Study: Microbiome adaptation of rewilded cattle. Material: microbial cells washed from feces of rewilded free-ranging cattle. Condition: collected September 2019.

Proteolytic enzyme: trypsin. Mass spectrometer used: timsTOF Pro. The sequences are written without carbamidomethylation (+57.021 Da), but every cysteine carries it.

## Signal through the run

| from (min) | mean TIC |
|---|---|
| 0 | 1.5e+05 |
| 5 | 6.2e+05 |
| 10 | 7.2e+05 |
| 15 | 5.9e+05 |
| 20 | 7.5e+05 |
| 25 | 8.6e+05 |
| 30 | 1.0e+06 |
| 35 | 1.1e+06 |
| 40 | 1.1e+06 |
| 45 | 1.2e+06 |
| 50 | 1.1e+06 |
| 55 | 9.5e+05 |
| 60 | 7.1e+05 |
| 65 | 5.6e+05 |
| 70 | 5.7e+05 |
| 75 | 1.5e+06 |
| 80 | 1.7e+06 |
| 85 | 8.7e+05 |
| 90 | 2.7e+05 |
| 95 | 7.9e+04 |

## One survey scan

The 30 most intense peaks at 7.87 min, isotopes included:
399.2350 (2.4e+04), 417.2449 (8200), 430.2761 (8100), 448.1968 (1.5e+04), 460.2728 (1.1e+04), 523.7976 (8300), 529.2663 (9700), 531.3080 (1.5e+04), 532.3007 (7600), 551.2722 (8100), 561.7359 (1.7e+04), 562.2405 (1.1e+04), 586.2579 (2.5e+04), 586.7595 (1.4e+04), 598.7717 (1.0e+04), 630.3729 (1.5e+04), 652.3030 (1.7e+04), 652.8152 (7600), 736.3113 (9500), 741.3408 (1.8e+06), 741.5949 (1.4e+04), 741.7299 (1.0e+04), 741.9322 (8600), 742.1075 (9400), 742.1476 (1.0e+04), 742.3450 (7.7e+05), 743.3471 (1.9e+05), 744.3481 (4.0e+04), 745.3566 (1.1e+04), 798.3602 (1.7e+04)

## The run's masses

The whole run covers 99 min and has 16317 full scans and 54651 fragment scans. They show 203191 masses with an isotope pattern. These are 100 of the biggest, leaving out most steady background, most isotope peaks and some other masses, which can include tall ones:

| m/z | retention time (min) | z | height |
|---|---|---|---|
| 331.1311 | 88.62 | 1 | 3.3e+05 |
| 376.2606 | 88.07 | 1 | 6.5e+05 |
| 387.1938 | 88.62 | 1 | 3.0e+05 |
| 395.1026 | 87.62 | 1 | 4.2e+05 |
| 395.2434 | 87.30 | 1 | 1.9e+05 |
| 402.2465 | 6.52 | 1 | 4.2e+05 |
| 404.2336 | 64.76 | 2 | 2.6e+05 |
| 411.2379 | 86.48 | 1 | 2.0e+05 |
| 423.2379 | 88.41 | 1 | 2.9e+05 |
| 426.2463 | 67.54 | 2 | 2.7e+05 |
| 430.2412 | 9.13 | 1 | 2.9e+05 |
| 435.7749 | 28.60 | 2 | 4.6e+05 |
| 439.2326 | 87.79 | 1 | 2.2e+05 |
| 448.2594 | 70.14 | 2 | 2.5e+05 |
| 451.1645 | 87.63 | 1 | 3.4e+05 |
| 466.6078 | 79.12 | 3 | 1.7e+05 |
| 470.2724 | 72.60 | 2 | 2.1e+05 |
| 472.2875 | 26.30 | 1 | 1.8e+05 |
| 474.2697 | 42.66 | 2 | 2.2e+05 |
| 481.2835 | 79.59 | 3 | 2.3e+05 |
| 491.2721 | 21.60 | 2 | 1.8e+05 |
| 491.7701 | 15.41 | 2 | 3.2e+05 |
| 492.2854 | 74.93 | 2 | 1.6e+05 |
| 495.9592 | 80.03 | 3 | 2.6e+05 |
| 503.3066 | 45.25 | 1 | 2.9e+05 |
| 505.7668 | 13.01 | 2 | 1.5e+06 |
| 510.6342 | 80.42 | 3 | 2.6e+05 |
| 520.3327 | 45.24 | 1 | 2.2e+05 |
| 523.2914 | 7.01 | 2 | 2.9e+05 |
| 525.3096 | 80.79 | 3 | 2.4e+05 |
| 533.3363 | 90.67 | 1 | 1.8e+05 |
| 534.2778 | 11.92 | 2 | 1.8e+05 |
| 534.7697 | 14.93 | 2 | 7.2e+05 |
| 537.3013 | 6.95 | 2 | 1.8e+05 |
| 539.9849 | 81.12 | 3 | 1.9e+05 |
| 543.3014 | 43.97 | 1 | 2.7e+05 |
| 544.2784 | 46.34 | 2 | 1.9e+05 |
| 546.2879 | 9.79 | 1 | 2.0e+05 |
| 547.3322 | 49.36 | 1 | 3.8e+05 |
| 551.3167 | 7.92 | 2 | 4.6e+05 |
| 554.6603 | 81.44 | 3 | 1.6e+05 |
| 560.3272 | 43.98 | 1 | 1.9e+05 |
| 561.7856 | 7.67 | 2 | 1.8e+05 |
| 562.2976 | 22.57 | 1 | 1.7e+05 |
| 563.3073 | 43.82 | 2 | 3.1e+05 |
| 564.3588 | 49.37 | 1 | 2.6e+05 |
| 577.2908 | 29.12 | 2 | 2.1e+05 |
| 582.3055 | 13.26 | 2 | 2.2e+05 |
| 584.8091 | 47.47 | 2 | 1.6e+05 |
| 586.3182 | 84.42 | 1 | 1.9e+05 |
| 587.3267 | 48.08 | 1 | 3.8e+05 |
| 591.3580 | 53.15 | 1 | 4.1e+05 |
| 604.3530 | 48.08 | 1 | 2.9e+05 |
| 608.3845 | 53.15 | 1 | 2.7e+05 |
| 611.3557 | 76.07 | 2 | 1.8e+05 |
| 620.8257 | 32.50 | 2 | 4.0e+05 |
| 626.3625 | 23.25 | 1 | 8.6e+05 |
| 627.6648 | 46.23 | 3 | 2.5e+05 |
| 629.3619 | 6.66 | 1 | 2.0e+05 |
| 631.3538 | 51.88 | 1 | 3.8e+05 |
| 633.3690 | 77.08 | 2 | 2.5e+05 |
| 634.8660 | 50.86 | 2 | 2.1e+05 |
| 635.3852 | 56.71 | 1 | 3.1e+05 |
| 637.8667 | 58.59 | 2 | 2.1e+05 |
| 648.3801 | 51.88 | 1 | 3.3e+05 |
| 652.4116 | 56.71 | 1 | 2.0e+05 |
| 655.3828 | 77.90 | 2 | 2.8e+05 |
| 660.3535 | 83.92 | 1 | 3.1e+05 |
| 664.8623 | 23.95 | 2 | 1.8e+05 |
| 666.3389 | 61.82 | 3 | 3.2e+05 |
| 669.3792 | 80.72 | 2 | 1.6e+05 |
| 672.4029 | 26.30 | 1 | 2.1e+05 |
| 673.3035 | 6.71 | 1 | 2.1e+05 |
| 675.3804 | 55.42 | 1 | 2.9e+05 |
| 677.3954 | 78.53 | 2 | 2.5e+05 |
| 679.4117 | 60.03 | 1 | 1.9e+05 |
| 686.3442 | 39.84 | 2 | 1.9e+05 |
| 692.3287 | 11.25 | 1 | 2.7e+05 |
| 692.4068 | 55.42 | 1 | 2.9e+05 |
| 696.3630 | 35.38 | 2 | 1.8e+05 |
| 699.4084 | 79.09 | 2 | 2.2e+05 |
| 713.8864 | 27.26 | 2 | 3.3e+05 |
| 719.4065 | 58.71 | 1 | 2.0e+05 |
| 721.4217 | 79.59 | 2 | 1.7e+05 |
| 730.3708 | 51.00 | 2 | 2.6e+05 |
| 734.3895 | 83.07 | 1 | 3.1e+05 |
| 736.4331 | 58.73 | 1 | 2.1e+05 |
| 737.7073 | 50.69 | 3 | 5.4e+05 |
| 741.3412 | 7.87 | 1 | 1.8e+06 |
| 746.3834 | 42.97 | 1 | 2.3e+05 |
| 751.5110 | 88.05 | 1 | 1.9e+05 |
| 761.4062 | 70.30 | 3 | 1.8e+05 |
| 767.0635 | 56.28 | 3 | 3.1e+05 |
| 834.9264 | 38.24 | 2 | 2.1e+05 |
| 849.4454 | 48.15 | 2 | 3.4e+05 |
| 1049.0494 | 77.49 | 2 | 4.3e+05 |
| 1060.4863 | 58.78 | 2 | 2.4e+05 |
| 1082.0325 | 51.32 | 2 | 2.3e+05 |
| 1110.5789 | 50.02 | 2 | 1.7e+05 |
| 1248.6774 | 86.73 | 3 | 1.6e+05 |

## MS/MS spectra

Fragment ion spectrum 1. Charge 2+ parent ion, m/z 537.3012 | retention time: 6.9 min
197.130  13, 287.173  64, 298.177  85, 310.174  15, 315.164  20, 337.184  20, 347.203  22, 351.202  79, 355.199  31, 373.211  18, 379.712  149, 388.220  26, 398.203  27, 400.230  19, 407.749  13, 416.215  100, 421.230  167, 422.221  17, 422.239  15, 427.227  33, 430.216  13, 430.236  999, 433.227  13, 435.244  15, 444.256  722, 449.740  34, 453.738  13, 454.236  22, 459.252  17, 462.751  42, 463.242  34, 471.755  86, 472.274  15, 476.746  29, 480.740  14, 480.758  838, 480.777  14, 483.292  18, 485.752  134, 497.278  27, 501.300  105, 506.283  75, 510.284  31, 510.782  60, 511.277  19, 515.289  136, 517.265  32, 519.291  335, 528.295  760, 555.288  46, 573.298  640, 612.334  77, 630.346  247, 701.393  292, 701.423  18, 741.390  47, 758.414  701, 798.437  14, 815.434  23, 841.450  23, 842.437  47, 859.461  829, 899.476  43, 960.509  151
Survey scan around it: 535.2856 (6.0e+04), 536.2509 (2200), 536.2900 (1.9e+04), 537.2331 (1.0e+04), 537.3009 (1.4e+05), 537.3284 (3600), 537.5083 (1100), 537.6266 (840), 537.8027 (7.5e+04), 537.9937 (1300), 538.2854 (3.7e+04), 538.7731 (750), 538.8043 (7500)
Suggested sequence: LTTGKEPATR 0.99
What each peak is: 197.130 is b_2-H2O+, 287.173 is internal TGK, 298.177 is b_3-H2O+, 315.164 is internal GKE, 347.203 is y_3+, 351.202 is y_6++, 355.199 is b_4-H2O+, 373.211 is b_4+, 379.712 is y_7++, 388.220 is internal TTGK, 416.215 is internal TGKE, 421.230 is y_8-H2O++, 427.227 is y_4-NH3+, 430.236 is y_8++, 444.256 is y_4+, 471.755 is y_9-H2O++, 480.758 is y_9++, 483.292 is b_5-H2O+, 501.300 is b_5+, 528.295 is parent-H2O++, 555.288 is y_5-H2O+, 573.298 is y_5+, 612.334 is b_6-H2O+, 630.346 is b_6+, 701.393 is y_6+, 741.390 is y_7-NH3+, 758.414 is y_7+, 798.437 is b_8+, 841.450 is y_8-H2O+, 842.437 is y_8-NH3+, 859.461 is y_8+, 899.476 is b_9+, 960.509 is y_9+

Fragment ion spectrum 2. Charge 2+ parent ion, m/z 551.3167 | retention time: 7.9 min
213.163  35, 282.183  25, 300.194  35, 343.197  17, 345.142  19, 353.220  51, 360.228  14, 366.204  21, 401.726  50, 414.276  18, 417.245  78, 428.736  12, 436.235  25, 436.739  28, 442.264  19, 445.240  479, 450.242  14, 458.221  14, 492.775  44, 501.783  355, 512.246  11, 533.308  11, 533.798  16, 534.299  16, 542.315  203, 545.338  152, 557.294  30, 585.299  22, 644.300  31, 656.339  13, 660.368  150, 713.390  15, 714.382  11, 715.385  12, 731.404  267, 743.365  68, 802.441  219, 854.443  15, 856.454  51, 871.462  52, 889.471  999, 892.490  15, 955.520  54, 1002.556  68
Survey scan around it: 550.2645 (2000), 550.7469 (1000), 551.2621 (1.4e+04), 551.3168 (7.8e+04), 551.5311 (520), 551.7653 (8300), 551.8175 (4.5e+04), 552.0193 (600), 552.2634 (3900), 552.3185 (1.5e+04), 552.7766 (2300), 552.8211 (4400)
Suggested sequence: VLSAADKGNVK 0.99
What each peak is: 213.163 is b_2+, 282.183 is b_3-H2O+, 300.194 is b_3+, 343.197 is b_7++, 345.142 is internal SAAD, 353.220 is b_4-H2O+, 360.228 is y_3+, 366.204 is y_7++, 401.726 is y_8++, 417.245 is y_4+, 428.736 is b_9++, 436.235 is y_9-H2O++, 436.739 is y_9-H2O++ M+1, 442.264 is b_5+, 445.240 is y_9++, 492.775 is y_10-H2O++, 501.783 is y_10++, 542.315 is parent-H2O++, 545.338 is y_5+, 557.294 is b_6+, 660.368 is y_6+, 713.390 is y_7-H2O+, 714.382 is y_7-NH3+, 731.404 is y_7+, 802.441 is y_8+, 856.454 is b_9+, 871.462 is y_9-H2O+, 889.471 is y_9+, 955.520 is b_10+, 1002.556 is y_10+

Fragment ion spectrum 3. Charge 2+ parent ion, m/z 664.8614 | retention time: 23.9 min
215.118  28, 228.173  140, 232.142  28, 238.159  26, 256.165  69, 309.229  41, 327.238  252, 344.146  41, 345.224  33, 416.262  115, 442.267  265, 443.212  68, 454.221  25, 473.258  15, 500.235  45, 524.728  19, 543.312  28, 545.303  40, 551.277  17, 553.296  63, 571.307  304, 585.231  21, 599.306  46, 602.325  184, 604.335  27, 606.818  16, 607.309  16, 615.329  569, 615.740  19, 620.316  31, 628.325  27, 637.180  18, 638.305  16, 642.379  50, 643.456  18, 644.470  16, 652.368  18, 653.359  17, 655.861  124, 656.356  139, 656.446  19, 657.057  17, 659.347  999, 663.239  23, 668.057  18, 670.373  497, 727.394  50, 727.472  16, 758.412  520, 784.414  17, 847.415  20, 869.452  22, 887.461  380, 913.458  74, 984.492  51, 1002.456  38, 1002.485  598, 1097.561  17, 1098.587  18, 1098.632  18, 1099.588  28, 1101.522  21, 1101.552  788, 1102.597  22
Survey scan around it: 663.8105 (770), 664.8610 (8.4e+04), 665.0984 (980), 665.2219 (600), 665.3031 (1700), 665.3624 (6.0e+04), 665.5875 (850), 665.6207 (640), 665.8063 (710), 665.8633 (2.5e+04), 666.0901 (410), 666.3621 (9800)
Suggested sequence: VKVDEVGGEALGR 0.99
What each peak is: 215.118 is y_2-NH3+, 228.173 is b_2+, 232.142 is y_2+, 309.229 is b_3-H2O+, 327.238 is b_3+, 344.146 is internal VDE, 345.224 is y_3+, 416.262 is y_4+, 442.267 is b_4+, 443.212 is internal VDEV, 543.312 is a_5+, 545.303 is y_5+, 551.277 is y_11++, 553.296 is b_5-H2O+, 571.307 is b_5+, 602.325 is y_6+, 606.818 is y_12-NH3++, 615.329 is y_12++, 642.379 is a_6+, 652.368 is b_6-H2O+, 653.359 is b_6-NH3+, 655.861 is parent-H2O++, 656.356 is parent-NH3++, 659.347 is y_7+, 670.373 is b_6+, 727.394 is b_7+, 758.412 is y_8+, 784.414 is b_8+, 869.452 is y_9-H2O+, 887.461 is y_9+, 913.458 is b_9+, 984.492 is b_10+, 1002.485 is y_10+, 1101.552 is y_11+

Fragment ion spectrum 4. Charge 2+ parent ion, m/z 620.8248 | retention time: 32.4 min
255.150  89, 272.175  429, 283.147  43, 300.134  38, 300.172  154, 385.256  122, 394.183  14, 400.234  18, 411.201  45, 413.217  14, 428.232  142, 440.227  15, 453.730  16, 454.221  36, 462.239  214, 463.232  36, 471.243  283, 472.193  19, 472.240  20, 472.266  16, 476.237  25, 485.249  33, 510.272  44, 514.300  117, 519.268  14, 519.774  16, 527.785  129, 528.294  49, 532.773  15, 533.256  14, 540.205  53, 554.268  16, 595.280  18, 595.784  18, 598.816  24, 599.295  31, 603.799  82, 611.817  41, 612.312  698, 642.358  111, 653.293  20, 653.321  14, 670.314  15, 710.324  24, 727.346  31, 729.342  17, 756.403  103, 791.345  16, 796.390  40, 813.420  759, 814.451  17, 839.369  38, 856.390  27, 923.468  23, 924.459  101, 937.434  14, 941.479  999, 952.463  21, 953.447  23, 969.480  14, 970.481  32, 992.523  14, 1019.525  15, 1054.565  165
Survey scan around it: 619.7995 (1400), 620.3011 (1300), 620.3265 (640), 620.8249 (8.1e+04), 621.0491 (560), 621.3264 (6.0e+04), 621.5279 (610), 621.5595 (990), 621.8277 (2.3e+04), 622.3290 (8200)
Suggested sequence: WLQGNQELPR 0.99
What each peak is: 255.150 is y_2-NH3+, 272.175 is y_2+, 300.172 is b_2+, 385.256 is y_3+, 400.234 is a_3+, 411.201 is b_3-NH3+, 413.217 is internal LQGN, 428.232 is b_3+, 462.239 is y_8-H2O++, 471.243 is y_8++, 485.249 is b_4+, 514.300 is y_4+, 519.268 is y_9-NH3++, 519.774 is y_9-NH3++ M+1, 527.785 is y_9++, 599.295 is b_5+, 611.817 is parent-H2O++, 612.312 is parent-NH3++, 642.358 is y_5+, 710.324 is b_6-NH3+, 727.346 is b_6+, 756.403 is y_6+, 796.390 is y_7-NH3+, 813.420 is y_7+, 839.369 is b_7-NH3+, 856.390 is b_7+, 923.468 is y_8-H2O+, 924.459 is y_8-NH3+, 941.479 is y_8+, 952.463 is b_8-NH3+, 969.480 is b_8+, 1054.565 is y_9+

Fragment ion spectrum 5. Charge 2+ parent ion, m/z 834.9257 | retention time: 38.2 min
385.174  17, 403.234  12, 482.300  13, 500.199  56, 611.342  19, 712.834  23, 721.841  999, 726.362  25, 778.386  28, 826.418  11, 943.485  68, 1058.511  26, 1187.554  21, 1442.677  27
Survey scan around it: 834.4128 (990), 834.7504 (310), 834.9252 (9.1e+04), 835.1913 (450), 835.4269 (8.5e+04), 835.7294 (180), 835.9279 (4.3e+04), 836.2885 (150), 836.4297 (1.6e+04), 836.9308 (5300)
Suggested sequence: IIPSAEDPSQDIVER 0.90
What each peak is: 385.174 is internal PSAE, 403.234 is y_3+, 482.300 is b_5+, 500.199 is internal PSAED, 611.342 is b_6+, 712.834 is y_13-H2O++, 721.841 is y_13++, 726.362 is b_7+, 778.386 is y_14++, 826.418 is parent-NH3++, 943.485 is y_8+, 1058.511 is y_9+, 1187.554 is y_10+, 1442.677 is y_13+

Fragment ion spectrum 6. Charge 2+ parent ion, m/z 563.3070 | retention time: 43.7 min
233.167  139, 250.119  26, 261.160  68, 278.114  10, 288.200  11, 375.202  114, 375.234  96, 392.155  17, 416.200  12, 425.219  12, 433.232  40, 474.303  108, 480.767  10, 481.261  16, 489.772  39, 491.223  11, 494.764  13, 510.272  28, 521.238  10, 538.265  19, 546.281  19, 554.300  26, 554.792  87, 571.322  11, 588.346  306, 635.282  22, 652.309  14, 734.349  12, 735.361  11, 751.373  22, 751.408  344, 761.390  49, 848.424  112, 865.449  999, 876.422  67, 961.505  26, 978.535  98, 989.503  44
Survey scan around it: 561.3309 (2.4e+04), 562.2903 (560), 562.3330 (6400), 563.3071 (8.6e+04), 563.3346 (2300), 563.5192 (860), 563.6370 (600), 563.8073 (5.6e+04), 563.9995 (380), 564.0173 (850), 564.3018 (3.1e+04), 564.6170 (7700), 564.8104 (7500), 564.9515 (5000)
Suggested sequence: FLNYNVSIR 0.99
What each peak is: 233.167 is a_2+, 250.119 is internal NY-CO, 261.160 is b_2+, 278.114 is internal NY, 288.200 is y_2+, 375.202 is b_3+, 375.234 is y_3+, 392.155 is internal NYN, 433.232 is y_7++, 474.303 is y_4+, 480.767 is y_8-H2O++, 481.261 is y_8-NH3++, 489.772 is y_8++, 491.223 is internal NYNV, 510.272 is a_4+, 521.238 is b_4-NH3+, 538.265 is b_4+, 554.300 is parent-H2O++, 554.792 is parent-NH3++, 571.322 is y_5-NH3+, 588.346 is y_5+, 635.282 is b_5-NH3+, 652.309 is b_5+, 734.349 is b_6-NH3+, 751.373 is b_6+, 751.408 is y_6+, 848.424 is y_7-NH3+, 865.449 is y_7+, 961.505 is y_8-NH3+, 978.535 is y_8+

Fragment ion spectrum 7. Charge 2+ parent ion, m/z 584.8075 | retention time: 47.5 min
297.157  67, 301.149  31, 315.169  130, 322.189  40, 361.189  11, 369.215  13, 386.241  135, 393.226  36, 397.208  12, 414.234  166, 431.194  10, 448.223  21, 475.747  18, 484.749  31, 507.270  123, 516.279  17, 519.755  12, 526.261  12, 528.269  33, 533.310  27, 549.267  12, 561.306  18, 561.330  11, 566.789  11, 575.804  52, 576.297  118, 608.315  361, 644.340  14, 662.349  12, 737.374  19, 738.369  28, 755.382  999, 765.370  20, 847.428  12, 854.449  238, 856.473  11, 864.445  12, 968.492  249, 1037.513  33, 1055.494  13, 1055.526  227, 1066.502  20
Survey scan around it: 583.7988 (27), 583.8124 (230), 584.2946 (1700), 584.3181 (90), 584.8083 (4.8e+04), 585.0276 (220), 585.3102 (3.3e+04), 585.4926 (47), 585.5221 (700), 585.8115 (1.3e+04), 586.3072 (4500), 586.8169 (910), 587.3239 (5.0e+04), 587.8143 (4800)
Suggested sequence: ISNVFTNAFR 0.99
What each peak is: 297.157 is b_3-H2O+, 301.149 is internal SNV, 315.169 is b_3+, 322.189 is y_2+, 361.189 is internal NVF, 386.241 is a_4+, 393.226 is y_3+, 397.208 is b_4-NH3+, 414.234 is b_4+, 475.747 is y_8-H2O++, 484.749 is y_8++, 507.270 is y_4+, 519.755 is y_9-NH3++, 528.269 is y_9++, 533.310 is a_5+, 561.306 is b_5+, 575.804 is parent-H2O++, 576.297 is parent-NH3++, 608.315 is y_5+, 644.340 is b_6-H2O+, 662.349 is b_6+, 737.374 is y_6-H2O+, 738.369 is y_6-NH3+, 755.382 is y_6+, 847.428 is b_8+, 854.449 is y_7+, 968.492 is y_8+, 1037.513 is y_9-H2O+, 1055.526 is y_9+

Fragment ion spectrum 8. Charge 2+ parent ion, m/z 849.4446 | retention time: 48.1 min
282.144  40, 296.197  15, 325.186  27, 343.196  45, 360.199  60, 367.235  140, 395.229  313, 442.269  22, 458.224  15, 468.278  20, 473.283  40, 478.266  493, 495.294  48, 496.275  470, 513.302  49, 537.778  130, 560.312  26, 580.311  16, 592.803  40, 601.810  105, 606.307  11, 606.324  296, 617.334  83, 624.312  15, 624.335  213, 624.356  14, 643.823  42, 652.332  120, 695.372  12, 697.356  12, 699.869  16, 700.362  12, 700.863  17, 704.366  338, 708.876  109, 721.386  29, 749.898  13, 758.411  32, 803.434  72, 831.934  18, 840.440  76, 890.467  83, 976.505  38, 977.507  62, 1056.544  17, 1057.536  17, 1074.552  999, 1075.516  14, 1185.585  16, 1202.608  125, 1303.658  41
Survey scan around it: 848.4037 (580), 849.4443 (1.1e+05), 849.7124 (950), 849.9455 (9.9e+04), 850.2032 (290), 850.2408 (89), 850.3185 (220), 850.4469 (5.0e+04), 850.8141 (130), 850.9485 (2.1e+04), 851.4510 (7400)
Suggested sequence: [Gln->pyro-Glu]-QAVLTQPSSVSGSLGQR 0.99
What each peak is: 282.144 is b_3+, 325.186 is internal LTQ-H2O, 343.196 is internal LTQ, 360.199 is y_3+, 367.235 is a_4+, 395.229 is b_4+, 458.224 is internal PSSVS, 468.278 is a_5+, 473.283 is y_4+, 478.266 is b_5-H2O+, 496.275 is b_5+, 537.778 is y_11++, 560.312 is y_5+, 592.803 is y_12-H2O++, 601.810 is y_12++, 606.324 is b_6-H2O+, 617.334 is y_6+, 624.335 is b_6+, 643.823 is y_13-NH3++, 652.332 is y_13++, 699.869 is y_14-H2O++, 700.362 is y_14-NH3++, 700.863 is y_14-NH3++ M+1, 704.366 is y_7+, 708.876 is y_14++, 721.386 is b_7+, 749.898 is y_15-NH3++, 758.411 is y_15++, 803.434 is y_8+, 840.440 is parent-H2O++, 890.467 is y_9+, 976.505 is b_10-H2O+, 977.507 is y_10+, 1056.544 is y_11-H2O+, 1057.536 is y_11-NH3+, 1074.552 is y_11+, 1185.585 is y_12-NH3+, 1202.608 is y_12+, 1303.658 is y_13+

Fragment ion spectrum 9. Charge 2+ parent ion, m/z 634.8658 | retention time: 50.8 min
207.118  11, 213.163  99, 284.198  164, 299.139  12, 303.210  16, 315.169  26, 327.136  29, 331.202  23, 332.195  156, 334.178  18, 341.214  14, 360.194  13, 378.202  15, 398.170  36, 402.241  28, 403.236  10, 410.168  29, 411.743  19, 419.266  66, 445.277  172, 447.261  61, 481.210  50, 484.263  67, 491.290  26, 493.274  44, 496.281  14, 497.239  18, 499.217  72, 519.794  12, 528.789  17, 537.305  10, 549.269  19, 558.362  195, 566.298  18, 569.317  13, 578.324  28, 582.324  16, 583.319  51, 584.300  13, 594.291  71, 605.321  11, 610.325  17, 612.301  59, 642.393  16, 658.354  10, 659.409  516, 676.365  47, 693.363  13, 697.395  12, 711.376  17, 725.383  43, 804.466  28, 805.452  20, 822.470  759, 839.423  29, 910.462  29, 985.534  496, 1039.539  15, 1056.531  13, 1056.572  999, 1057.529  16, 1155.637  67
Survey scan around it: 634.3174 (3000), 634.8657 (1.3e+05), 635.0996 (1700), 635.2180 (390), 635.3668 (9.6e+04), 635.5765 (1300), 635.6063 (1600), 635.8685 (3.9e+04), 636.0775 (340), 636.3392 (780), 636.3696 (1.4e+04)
Suggested sequence: LVAYYTLINAK 0.99
What each peak is: 213.163 is b_2+, 284.198 is b_3+, 299.139 is internal YY-CO, 315.169 is y_3-NH3+, 327.136 is internal YY, 332.195 is y_3+, 334.178 is internal VAY, 360.194 is internal YTL-H2O, 378.202 is internal YTL, 398.170 is internal AYY, 411.743 is y_7++, 419.266 is a_4+, 445.277 is y_4+, 447.261 is b_4+, 484.263 is y_8-H2O++, 491.290 is internal YTLI, 493.274 is y_8++, 497.239 is internal VAYY, 499.217 is internal AYYT, 519.794 is y_9-H2O++, 528.789 is y_9++, 558.362 is y_5+, 569.317 is y_10-H2O++, 578.324 is y_10++, 610.325 is b_5+, 642.393 is y_6-NH3+, 659.409 is y_6+, 693.363 is b_6-H2O+, 711.376 is b_6+, 804.466 is y_7-H2O+, 805.452 is y_7-NH3+, 822.470 is y_7+, 985.534 is y_8+, 1039.539 is y_9-NH3+, 1056.572 is y_9+, 1155.637 is y_10+

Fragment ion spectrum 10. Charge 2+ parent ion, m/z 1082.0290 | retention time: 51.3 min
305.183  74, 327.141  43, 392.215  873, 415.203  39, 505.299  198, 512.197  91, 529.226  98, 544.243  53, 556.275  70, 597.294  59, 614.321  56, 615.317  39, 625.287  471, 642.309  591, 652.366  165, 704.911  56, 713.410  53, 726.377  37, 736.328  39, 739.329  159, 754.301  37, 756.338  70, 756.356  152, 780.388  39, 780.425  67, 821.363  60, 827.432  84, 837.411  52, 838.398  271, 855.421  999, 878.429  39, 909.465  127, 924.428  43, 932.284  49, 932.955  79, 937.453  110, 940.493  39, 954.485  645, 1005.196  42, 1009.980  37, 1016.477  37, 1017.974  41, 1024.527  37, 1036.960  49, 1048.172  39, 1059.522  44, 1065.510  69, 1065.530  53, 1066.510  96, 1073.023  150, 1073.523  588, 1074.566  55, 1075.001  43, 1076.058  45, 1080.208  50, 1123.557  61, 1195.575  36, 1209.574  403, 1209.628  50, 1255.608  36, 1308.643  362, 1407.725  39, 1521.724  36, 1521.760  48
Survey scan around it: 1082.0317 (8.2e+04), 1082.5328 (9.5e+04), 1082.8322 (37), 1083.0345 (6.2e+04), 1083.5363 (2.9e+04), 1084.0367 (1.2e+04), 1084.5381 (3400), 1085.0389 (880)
Suggested sequence: LGEDNINVVEGNEQFISASK 0.99
What each peak is: 305.183 is y_3+, 392.215 is y_4+, 505.299 is y_5+, 512.197 is b_5-NH3+, 529.226 is b_5+, 625.287 is b_6-NH3+, 642.309 is b_6+, 652.366 is y_6+, 739.329 is b_7-NH3+, 756.356 is b_7+, 780.425 is y_7+, 837.411 is b_8-H2O+, 838.398 is b_8-NH3+, 855.421 is b_8+, 909.465 is y_8+, 954.485 is b_9+, 1016.477 is y_19-H2O++, 1065.530 is b_10-H2O+, 1066.510 is b_10-NH3+, 1073.023 is parent-H2O++, 1073.523 is parent-NH3++, 1209.574 is y_11+, 1308.643 is y_12+, 1521.760 is y_14+

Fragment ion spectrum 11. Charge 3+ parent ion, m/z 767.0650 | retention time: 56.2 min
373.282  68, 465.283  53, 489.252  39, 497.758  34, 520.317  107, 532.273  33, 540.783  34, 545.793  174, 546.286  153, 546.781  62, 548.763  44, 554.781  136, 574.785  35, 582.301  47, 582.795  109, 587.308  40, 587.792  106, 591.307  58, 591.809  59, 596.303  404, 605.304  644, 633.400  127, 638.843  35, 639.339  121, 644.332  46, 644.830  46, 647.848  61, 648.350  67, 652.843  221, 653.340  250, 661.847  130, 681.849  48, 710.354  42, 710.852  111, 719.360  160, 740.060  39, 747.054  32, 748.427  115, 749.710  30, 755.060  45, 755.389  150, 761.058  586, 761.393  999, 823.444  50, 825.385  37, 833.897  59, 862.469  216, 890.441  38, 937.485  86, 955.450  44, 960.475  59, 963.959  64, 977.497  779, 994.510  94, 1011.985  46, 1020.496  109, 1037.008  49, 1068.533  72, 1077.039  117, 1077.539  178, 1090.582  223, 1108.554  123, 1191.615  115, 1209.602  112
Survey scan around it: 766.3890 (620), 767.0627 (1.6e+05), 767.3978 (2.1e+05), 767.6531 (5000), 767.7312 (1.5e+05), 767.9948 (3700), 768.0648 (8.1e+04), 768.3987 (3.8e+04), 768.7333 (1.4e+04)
Suggested sequence: IITHPNFNGNTLDNDIM[Oxidation]LIK 0.99
What each peak is: 373.282 is y_3+, 465.283 is b_4+, 489.252 is y_8++, 497.758 is b_9++, 520.317 is y_4+, 545.793 is y_9++, 554.781 is b_10++, 587.308 is y_10-H2O++, 596.303 is b_11-H2O++, 605.304 is b_11++, 633.400 is y_5+, 644.332 is y_11-H2O++, 644.830 is y_11-NH3++, 652.843 is b_12-H2O++, 653.340 is y_11++, 661.847 is b_12++, 681.849 is y_12++, 710.354 is b_13-H2O++, 710.852 is b_13-NH3++, 719.360 is b_13++, 748.427 is y_6+, 761.058 is parent-H2O+++, 761.393 is parent-NH3+++, 823.444 is b_7+, 825.385 is b_15-NH3++, 833.897 is b_15++, 862.469 is y_7+, 890.441 is b_16++, 937.485 is b_8+, 955.450 is b_17-NH3++, 960.475 is y_8-NH3+, 963.959 is b_17++, 977.497 is y_8+, 994.510 is b_9+, 1011.985 is b_18-NH3++, 1020.496 is b_18++, 1037.008 is y_18++, 1068.533 is b_19-NH3++, 1077.039 is b_19++, 1077.539 is b_19++ M+1, 1090.582 is y_9+, 1108.554 is b_10+, 1209.602 is b_11+

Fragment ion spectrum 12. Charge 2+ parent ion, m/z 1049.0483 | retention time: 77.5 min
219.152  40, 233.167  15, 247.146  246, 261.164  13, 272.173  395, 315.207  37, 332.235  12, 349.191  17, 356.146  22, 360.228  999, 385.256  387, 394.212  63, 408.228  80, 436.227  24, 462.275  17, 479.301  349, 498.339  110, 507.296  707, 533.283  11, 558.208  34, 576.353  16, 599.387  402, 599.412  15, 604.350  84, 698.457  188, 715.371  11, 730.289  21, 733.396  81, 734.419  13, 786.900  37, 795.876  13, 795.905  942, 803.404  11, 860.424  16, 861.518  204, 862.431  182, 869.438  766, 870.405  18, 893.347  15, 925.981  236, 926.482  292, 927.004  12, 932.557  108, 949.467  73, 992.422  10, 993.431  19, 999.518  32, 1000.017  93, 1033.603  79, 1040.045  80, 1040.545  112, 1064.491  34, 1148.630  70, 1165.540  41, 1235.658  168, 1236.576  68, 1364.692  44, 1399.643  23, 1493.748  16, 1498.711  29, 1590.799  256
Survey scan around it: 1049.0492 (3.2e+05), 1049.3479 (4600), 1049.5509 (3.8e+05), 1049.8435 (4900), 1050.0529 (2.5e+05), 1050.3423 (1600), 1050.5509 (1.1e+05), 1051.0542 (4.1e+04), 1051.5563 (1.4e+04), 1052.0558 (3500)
Suggested sequence: VFIFPEQ[Deamidated]SDTAYVTLIPR 0.99
What each peak is: 247.146 is b_2+, 272.173 is y_2+, 332.235 is a_3+, 356.146 is internal PEQ[Deamidated], 360.228 is b_3+, 385.256 is y_3+, 408.228 is internal FIF, 479.301 is a_4+, 498.339 is y_4+, 507.296 is b_4+, 558.208 is internal PEQ[Deamidated]SD, 576.353 is a_5+, 599.387 is y_5+, 604.350 is b_5+, 698.457 is y_6+, 733.396 is b_6+, 786.900 is y_14-H2O++, 795.905 is y_14++, 860.424 is y_15-H2O++, 861.518 is y_7+, 862.431 is b_7+, 869.438 is y_15++, 925.981 is y_16++, 926.482 is y_16++ M+1, 932.557 is y_8+, 949.467 is b_8+, 999.518 is y_17++, 1033.603 is y_9+, 1040.045 is parent-H2O++, 1040.545 is parent-H2O++ M+1, 1064.491 is b_9+, 1148.630 is y_10+, 1165.540 is b_10+, 1235.658 is y_11+, 1236.576 is b_11+, 1364.692 is y_12+, 1399.643 is b_12+, 1493.748 is y_13+, 1498.711 is b_13+, 1590.799 is y_14+

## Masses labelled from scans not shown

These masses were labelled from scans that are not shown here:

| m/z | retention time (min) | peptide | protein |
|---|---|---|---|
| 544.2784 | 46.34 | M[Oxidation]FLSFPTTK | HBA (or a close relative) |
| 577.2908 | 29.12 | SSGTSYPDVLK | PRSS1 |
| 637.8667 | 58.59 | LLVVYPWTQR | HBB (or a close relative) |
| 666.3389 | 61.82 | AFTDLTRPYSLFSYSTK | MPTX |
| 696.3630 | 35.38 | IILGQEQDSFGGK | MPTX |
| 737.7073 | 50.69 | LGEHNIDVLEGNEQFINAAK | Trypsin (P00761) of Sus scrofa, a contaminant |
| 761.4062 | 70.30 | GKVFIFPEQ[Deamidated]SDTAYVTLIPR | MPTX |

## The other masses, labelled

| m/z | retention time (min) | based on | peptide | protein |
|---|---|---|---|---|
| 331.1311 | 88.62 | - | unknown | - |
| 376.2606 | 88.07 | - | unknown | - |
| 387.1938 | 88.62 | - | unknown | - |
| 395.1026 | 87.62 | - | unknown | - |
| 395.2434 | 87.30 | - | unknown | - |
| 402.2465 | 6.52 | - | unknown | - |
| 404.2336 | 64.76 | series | likely a PEG-type polymer or detergent, in a series with steps of C2H4O | - |
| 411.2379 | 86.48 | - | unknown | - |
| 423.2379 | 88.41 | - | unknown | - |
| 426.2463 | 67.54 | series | likely a PEG-type polymer or detergent, in a series with steps of C2H4O | - |
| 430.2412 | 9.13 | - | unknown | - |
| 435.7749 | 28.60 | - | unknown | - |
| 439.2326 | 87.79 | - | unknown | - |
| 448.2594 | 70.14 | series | likely a PEG-type polymer or detergent, in a series with steps of C2H4O | - |
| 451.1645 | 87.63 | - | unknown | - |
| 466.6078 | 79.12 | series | likely a PEG-type polymer or detergent, in a series with steps of C2H4O | - |
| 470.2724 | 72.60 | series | likely a PEG-type polymer or detergent, in a series with steps of C2H4O | - |
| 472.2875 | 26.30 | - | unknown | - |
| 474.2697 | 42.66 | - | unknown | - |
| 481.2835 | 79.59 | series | likely a PEG-type polymer or detergent, in a series with steps of C2H4O | - |
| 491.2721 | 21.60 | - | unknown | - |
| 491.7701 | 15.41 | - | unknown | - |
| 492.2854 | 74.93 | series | likely a PEG-type polymer or detergent, in a series with steps of C2H4O | - |
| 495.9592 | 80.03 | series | likely a PEG-type polymer or detergent, in a series with steps of C2H4O | - |
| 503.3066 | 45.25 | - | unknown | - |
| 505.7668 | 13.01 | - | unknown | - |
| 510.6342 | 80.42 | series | likely a PEG-type polymer or detergent, in a series with steps of C2H4O | - |
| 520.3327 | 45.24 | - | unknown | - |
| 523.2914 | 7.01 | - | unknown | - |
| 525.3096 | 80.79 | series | likely a PEG-type polymer or detergent, in a series with steps of C2H4O | - |
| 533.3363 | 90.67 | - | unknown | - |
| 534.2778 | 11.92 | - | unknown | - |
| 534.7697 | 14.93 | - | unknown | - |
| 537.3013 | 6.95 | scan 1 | LTTGKEPATR | PLA2G2A |
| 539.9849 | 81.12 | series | likely a PEG-type polymer or detergent, in a series with steps of C2H4O | - |
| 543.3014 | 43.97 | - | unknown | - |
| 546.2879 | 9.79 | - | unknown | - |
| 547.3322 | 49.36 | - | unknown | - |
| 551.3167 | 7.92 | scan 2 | VLSAADKGNVK | HBA (or a close relative) |
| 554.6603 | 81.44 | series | likely a PEG-type polymer or detergent, in a series with steps of C2H4O | - |
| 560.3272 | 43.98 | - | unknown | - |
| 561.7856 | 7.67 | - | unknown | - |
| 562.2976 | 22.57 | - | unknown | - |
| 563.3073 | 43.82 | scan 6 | FLNYNVSIR | PLA2G2A |
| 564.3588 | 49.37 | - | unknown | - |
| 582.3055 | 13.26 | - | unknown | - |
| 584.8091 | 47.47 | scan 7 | ISNVFTNAFR | MPO |
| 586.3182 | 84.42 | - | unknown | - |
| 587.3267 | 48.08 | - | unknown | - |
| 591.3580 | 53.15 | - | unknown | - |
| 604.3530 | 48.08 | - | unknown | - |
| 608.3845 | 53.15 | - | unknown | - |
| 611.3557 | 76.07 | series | likely a PEG-type polymer or detergent, in a series with steps of C2H4O | - |
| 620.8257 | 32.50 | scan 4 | WLQGNQELPR | Ig-like domain-containing protein (A5D7Q2) |
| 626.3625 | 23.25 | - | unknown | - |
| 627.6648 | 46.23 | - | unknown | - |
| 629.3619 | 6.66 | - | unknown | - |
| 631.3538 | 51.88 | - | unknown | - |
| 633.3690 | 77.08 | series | likely a PEG-type polymer or detergent, in a series with steps of C2H4O | - |
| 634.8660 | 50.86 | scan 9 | LVAYYTLINAK | C3 |
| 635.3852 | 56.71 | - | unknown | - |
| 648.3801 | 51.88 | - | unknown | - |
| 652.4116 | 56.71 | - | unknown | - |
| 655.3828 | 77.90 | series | likely a PEG-type polymer or detergent, in a series with steps of C2H4O | - |
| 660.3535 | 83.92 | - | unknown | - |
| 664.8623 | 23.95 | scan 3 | VKVDEVGGEALGR | HBB (or a close relative) |
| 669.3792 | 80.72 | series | likely a PEG-type polymer or detergent, in a series with steps of C2H4O | - |
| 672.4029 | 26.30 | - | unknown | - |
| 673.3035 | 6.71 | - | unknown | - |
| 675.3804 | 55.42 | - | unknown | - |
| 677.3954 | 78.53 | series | likely a PEG-type polymer or detergent, in a series with steps of C2H4O | - |
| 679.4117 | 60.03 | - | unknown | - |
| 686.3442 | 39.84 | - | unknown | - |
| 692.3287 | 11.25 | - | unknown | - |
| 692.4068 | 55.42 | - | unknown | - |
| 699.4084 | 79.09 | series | likely a PEG-type polymer or detergent, in a series with steps of C2H4O | - |
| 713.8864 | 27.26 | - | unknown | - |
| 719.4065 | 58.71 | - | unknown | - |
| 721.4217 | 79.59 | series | likely a PEG-type polymer or detergent, in a series with steps of C2H4O | - |
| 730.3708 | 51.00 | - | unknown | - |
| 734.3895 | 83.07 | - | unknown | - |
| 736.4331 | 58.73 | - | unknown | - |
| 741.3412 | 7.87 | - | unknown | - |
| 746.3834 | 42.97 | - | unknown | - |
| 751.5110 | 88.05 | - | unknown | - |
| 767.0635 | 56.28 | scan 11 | IITHPNFNGNTLDNDIM[Oxidation]LIK | Trypsin (P00761) of Sus scrofa, a contaminant |
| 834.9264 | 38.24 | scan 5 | IIPSAEDPSQDIVER | JCHAIN |
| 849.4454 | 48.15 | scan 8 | [Gln->pyro-Glu]-QAVLTQPSSVSGSLGQR | IGL@ |
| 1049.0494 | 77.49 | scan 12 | VFIFPEQ[Deamidated]SDTAYVTLIPR | MPTX |
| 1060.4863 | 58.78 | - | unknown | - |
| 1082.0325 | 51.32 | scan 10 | LGEDNINVVEGNEQFISASK | PRSS1 |
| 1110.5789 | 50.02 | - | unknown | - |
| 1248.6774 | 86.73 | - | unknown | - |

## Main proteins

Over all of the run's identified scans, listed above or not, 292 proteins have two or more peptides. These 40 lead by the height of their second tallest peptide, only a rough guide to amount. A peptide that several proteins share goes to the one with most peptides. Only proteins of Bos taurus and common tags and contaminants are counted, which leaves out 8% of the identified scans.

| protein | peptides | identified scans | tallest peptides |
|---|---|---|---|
| Trypsin (P00761, Sus scrofa), a common contaminant | 20 | 144 | 5.4e+05 3.4e+05 3.1e+05 |
| Mucosal pentraxin (MPTX, Q3T166) | 17 | 109 | 4.3e+05 3.2e+05 1.8e+05 |
| Serine protease 1 (PRSS1, P00760) | 18 | 100 | 2.3e+05 2.1e+05 8.1e+04 |
| Hemoglobin subunit alpha (HBA, P01966) | 15 | 64 | 4.6e+05 1.9e+05 4.8e+04 |
| Hemoglobin subunit beta (HBB, P02070) | 19 | 116 | 2.1e+05 1.8e+05 1.4e+05 |
| Myeloperoxidase (MPO, A6QPT4) | 31 | 136 | 1.6e+05 1.4e+05 1.1e+05 |
| Carboxypeptidase A1 (CPA1, P00730) | 22 | 66 | 1.4e+05 1.4e+05 1.4e+04 |
| Ig-like domain-containing protein (A5D7Q2) | 29 | 194 | 4.0e+05 1.2e+05 8.7e+04 |
| Complement C3 (C3, Q2UVX4) | 101 | 391 | 2.1e+05 1.1e+05 1.1e+05 |
| PRG3 protein (PRG3, A4IFV9) | 5 | 32 | 1.4e+05 8.2e+04 4.9e+04 |
| Mucin-2 (MUC2, F2FB40) | 28 | 95 | 6.6e+04 6.4e+04 5.9e+04 |
| Triacylglycerol lipase (PNLIP, E1BJQ9) | 24 | 122 | 8.7e+04 6.2e+04 5.8e+04 |
| Polymeric immunoglobulin receptor (PIGR, P81265) | 22 | 97 | 8.4e+04 5.8e+04 3.4e+04 |
| Immunoglobulin light chain, lambda gene cluster (IGL@, Q1RMN8) | 24 | 165 | 3.4e+05 5.5e+04 3.5e+04 |
| Phospholipase A2, membrane associated (PLA2G2A, Q56JZ2) | 3 | 12 | 1.8e+05 5.0e+04 1.1e+04 |
| Syncollin (SYCN, G3MWH7) | 6 | 19 | 4.6e+04 4.6e+04 1.6e+04 |
| Ig mu chain C region (A0A3Q1M032) | 28 | 173 | 6.7e+04 4.4e+04 3.3e+04 |
| Albumin (ALB, P02769) | 38 | 120 | 1.2e+05 4.4e+04 3.8e+04 |
| Chymotrypsinogen A (P00766) | 13 | 113 | 7.9e+04 4.4e+04 4.0e+04 |
| Histone H4 (P62803) | 13 | 38 | 4.4e+04 4.1e+04 2.9e+04 |
| Phospholipase A2 (PLA2G2A, Q0IIC8) | 8 | 34 | 3.1e+05 4.1e+04 1.5e+04 |
| Fc gamma binding protein (FCGBP, A0AAA9SGY6) | 38 | 132 | 6.5e+04 4.0e+04 3.7e+04 |
| Lysozyme C, milk isozyme (Q6B411) | 7 | 50 | 5.6e+04 3.8e+04 8100 |
| Complement C4 (C4, P01030) | 31 | 107 | 4.5e+04 3.6e+04 3.5e+04 |
| Annexin A4 (ANXA4, P13214) | 28 | 90 | 5.1e+04 3.6e+04 3.2e+04 |
| Actin, cytoplasmic 2 (ACTG1, P63258) (or a close relative) | 21 | 57 | 4.4e+04 3.5e+04 2.6e+04 |
| Keratin, type I cytoskeletal 9 (KRT9, P35527, Homo sapiens), a common contaminant | 15 | 31 | 4.4e+04 3.4e+04 1.9e+04 |
| Carboxypeptidase B (CPB1, P00732) | 6 | 22 | 3.8e+04 3.4e+04 7500 |
| Annexin A2 (ANXA2, P04272) | 28 | 81 | 7.1e+04 3.1e+04 2.8e+04 |
| Olfactomedin 4 (OLFM4, F1MVJ8) | 12 | 47 | 5.2e+04 3.1e+04 1.0e+04 |
| Ig-like domain-containing protein (A0A3Q1M3L6) | 9 | 43 | 4.7e+04 3.1e+04 1.9e+04 |
| BPI fold containing family A, member 2C (BSP30C, Q0PH99) | 18 | 77 | 5.3e+04 2.5e+04 2.1e+04 |
| Fibrinogen gamma-B chain (FGG, P12799) | 12 | 40 | 2.5e+04 2.5e+04 2.2e+04 |
| Keratin, type I cytoskeletal 19 (KRT19, P08728) | 11 | 16 | 5.0e+04 2.5e+04 1.2e+04 |
| Ig-like domain-containing protein (A0AAA9T0J6) | 6 | 12 | 4.0e+04 2.5e+04 1.3e+04 |
| Bactericidal permeability-increasing protein (BPI, P17453) | 15 | 36 | 2.8e+04 2.4e+04 1.6e+04 |
| Factor XIIa inhibitor (P50448) | 5 | 21 | 2.6e+04 2.4e+04 1.2e+04 |
| Calcium-activated chloride channel regulator 1 (CLCA1, F1MGZ5) | 31 | 114 | 2.4e+04 2.0e+04 1.8e+04 |
| Creatine kinase U-type, mitochondrial (CKMT1, Q9TTK8) | 19 | 63 | 5.0e+04 2.0e+04 1.1e+04 |
| Fibrinogen beta chain (FGB, P02676) | 17 | 47 | 2.8e+04 2.0e+04 7800 |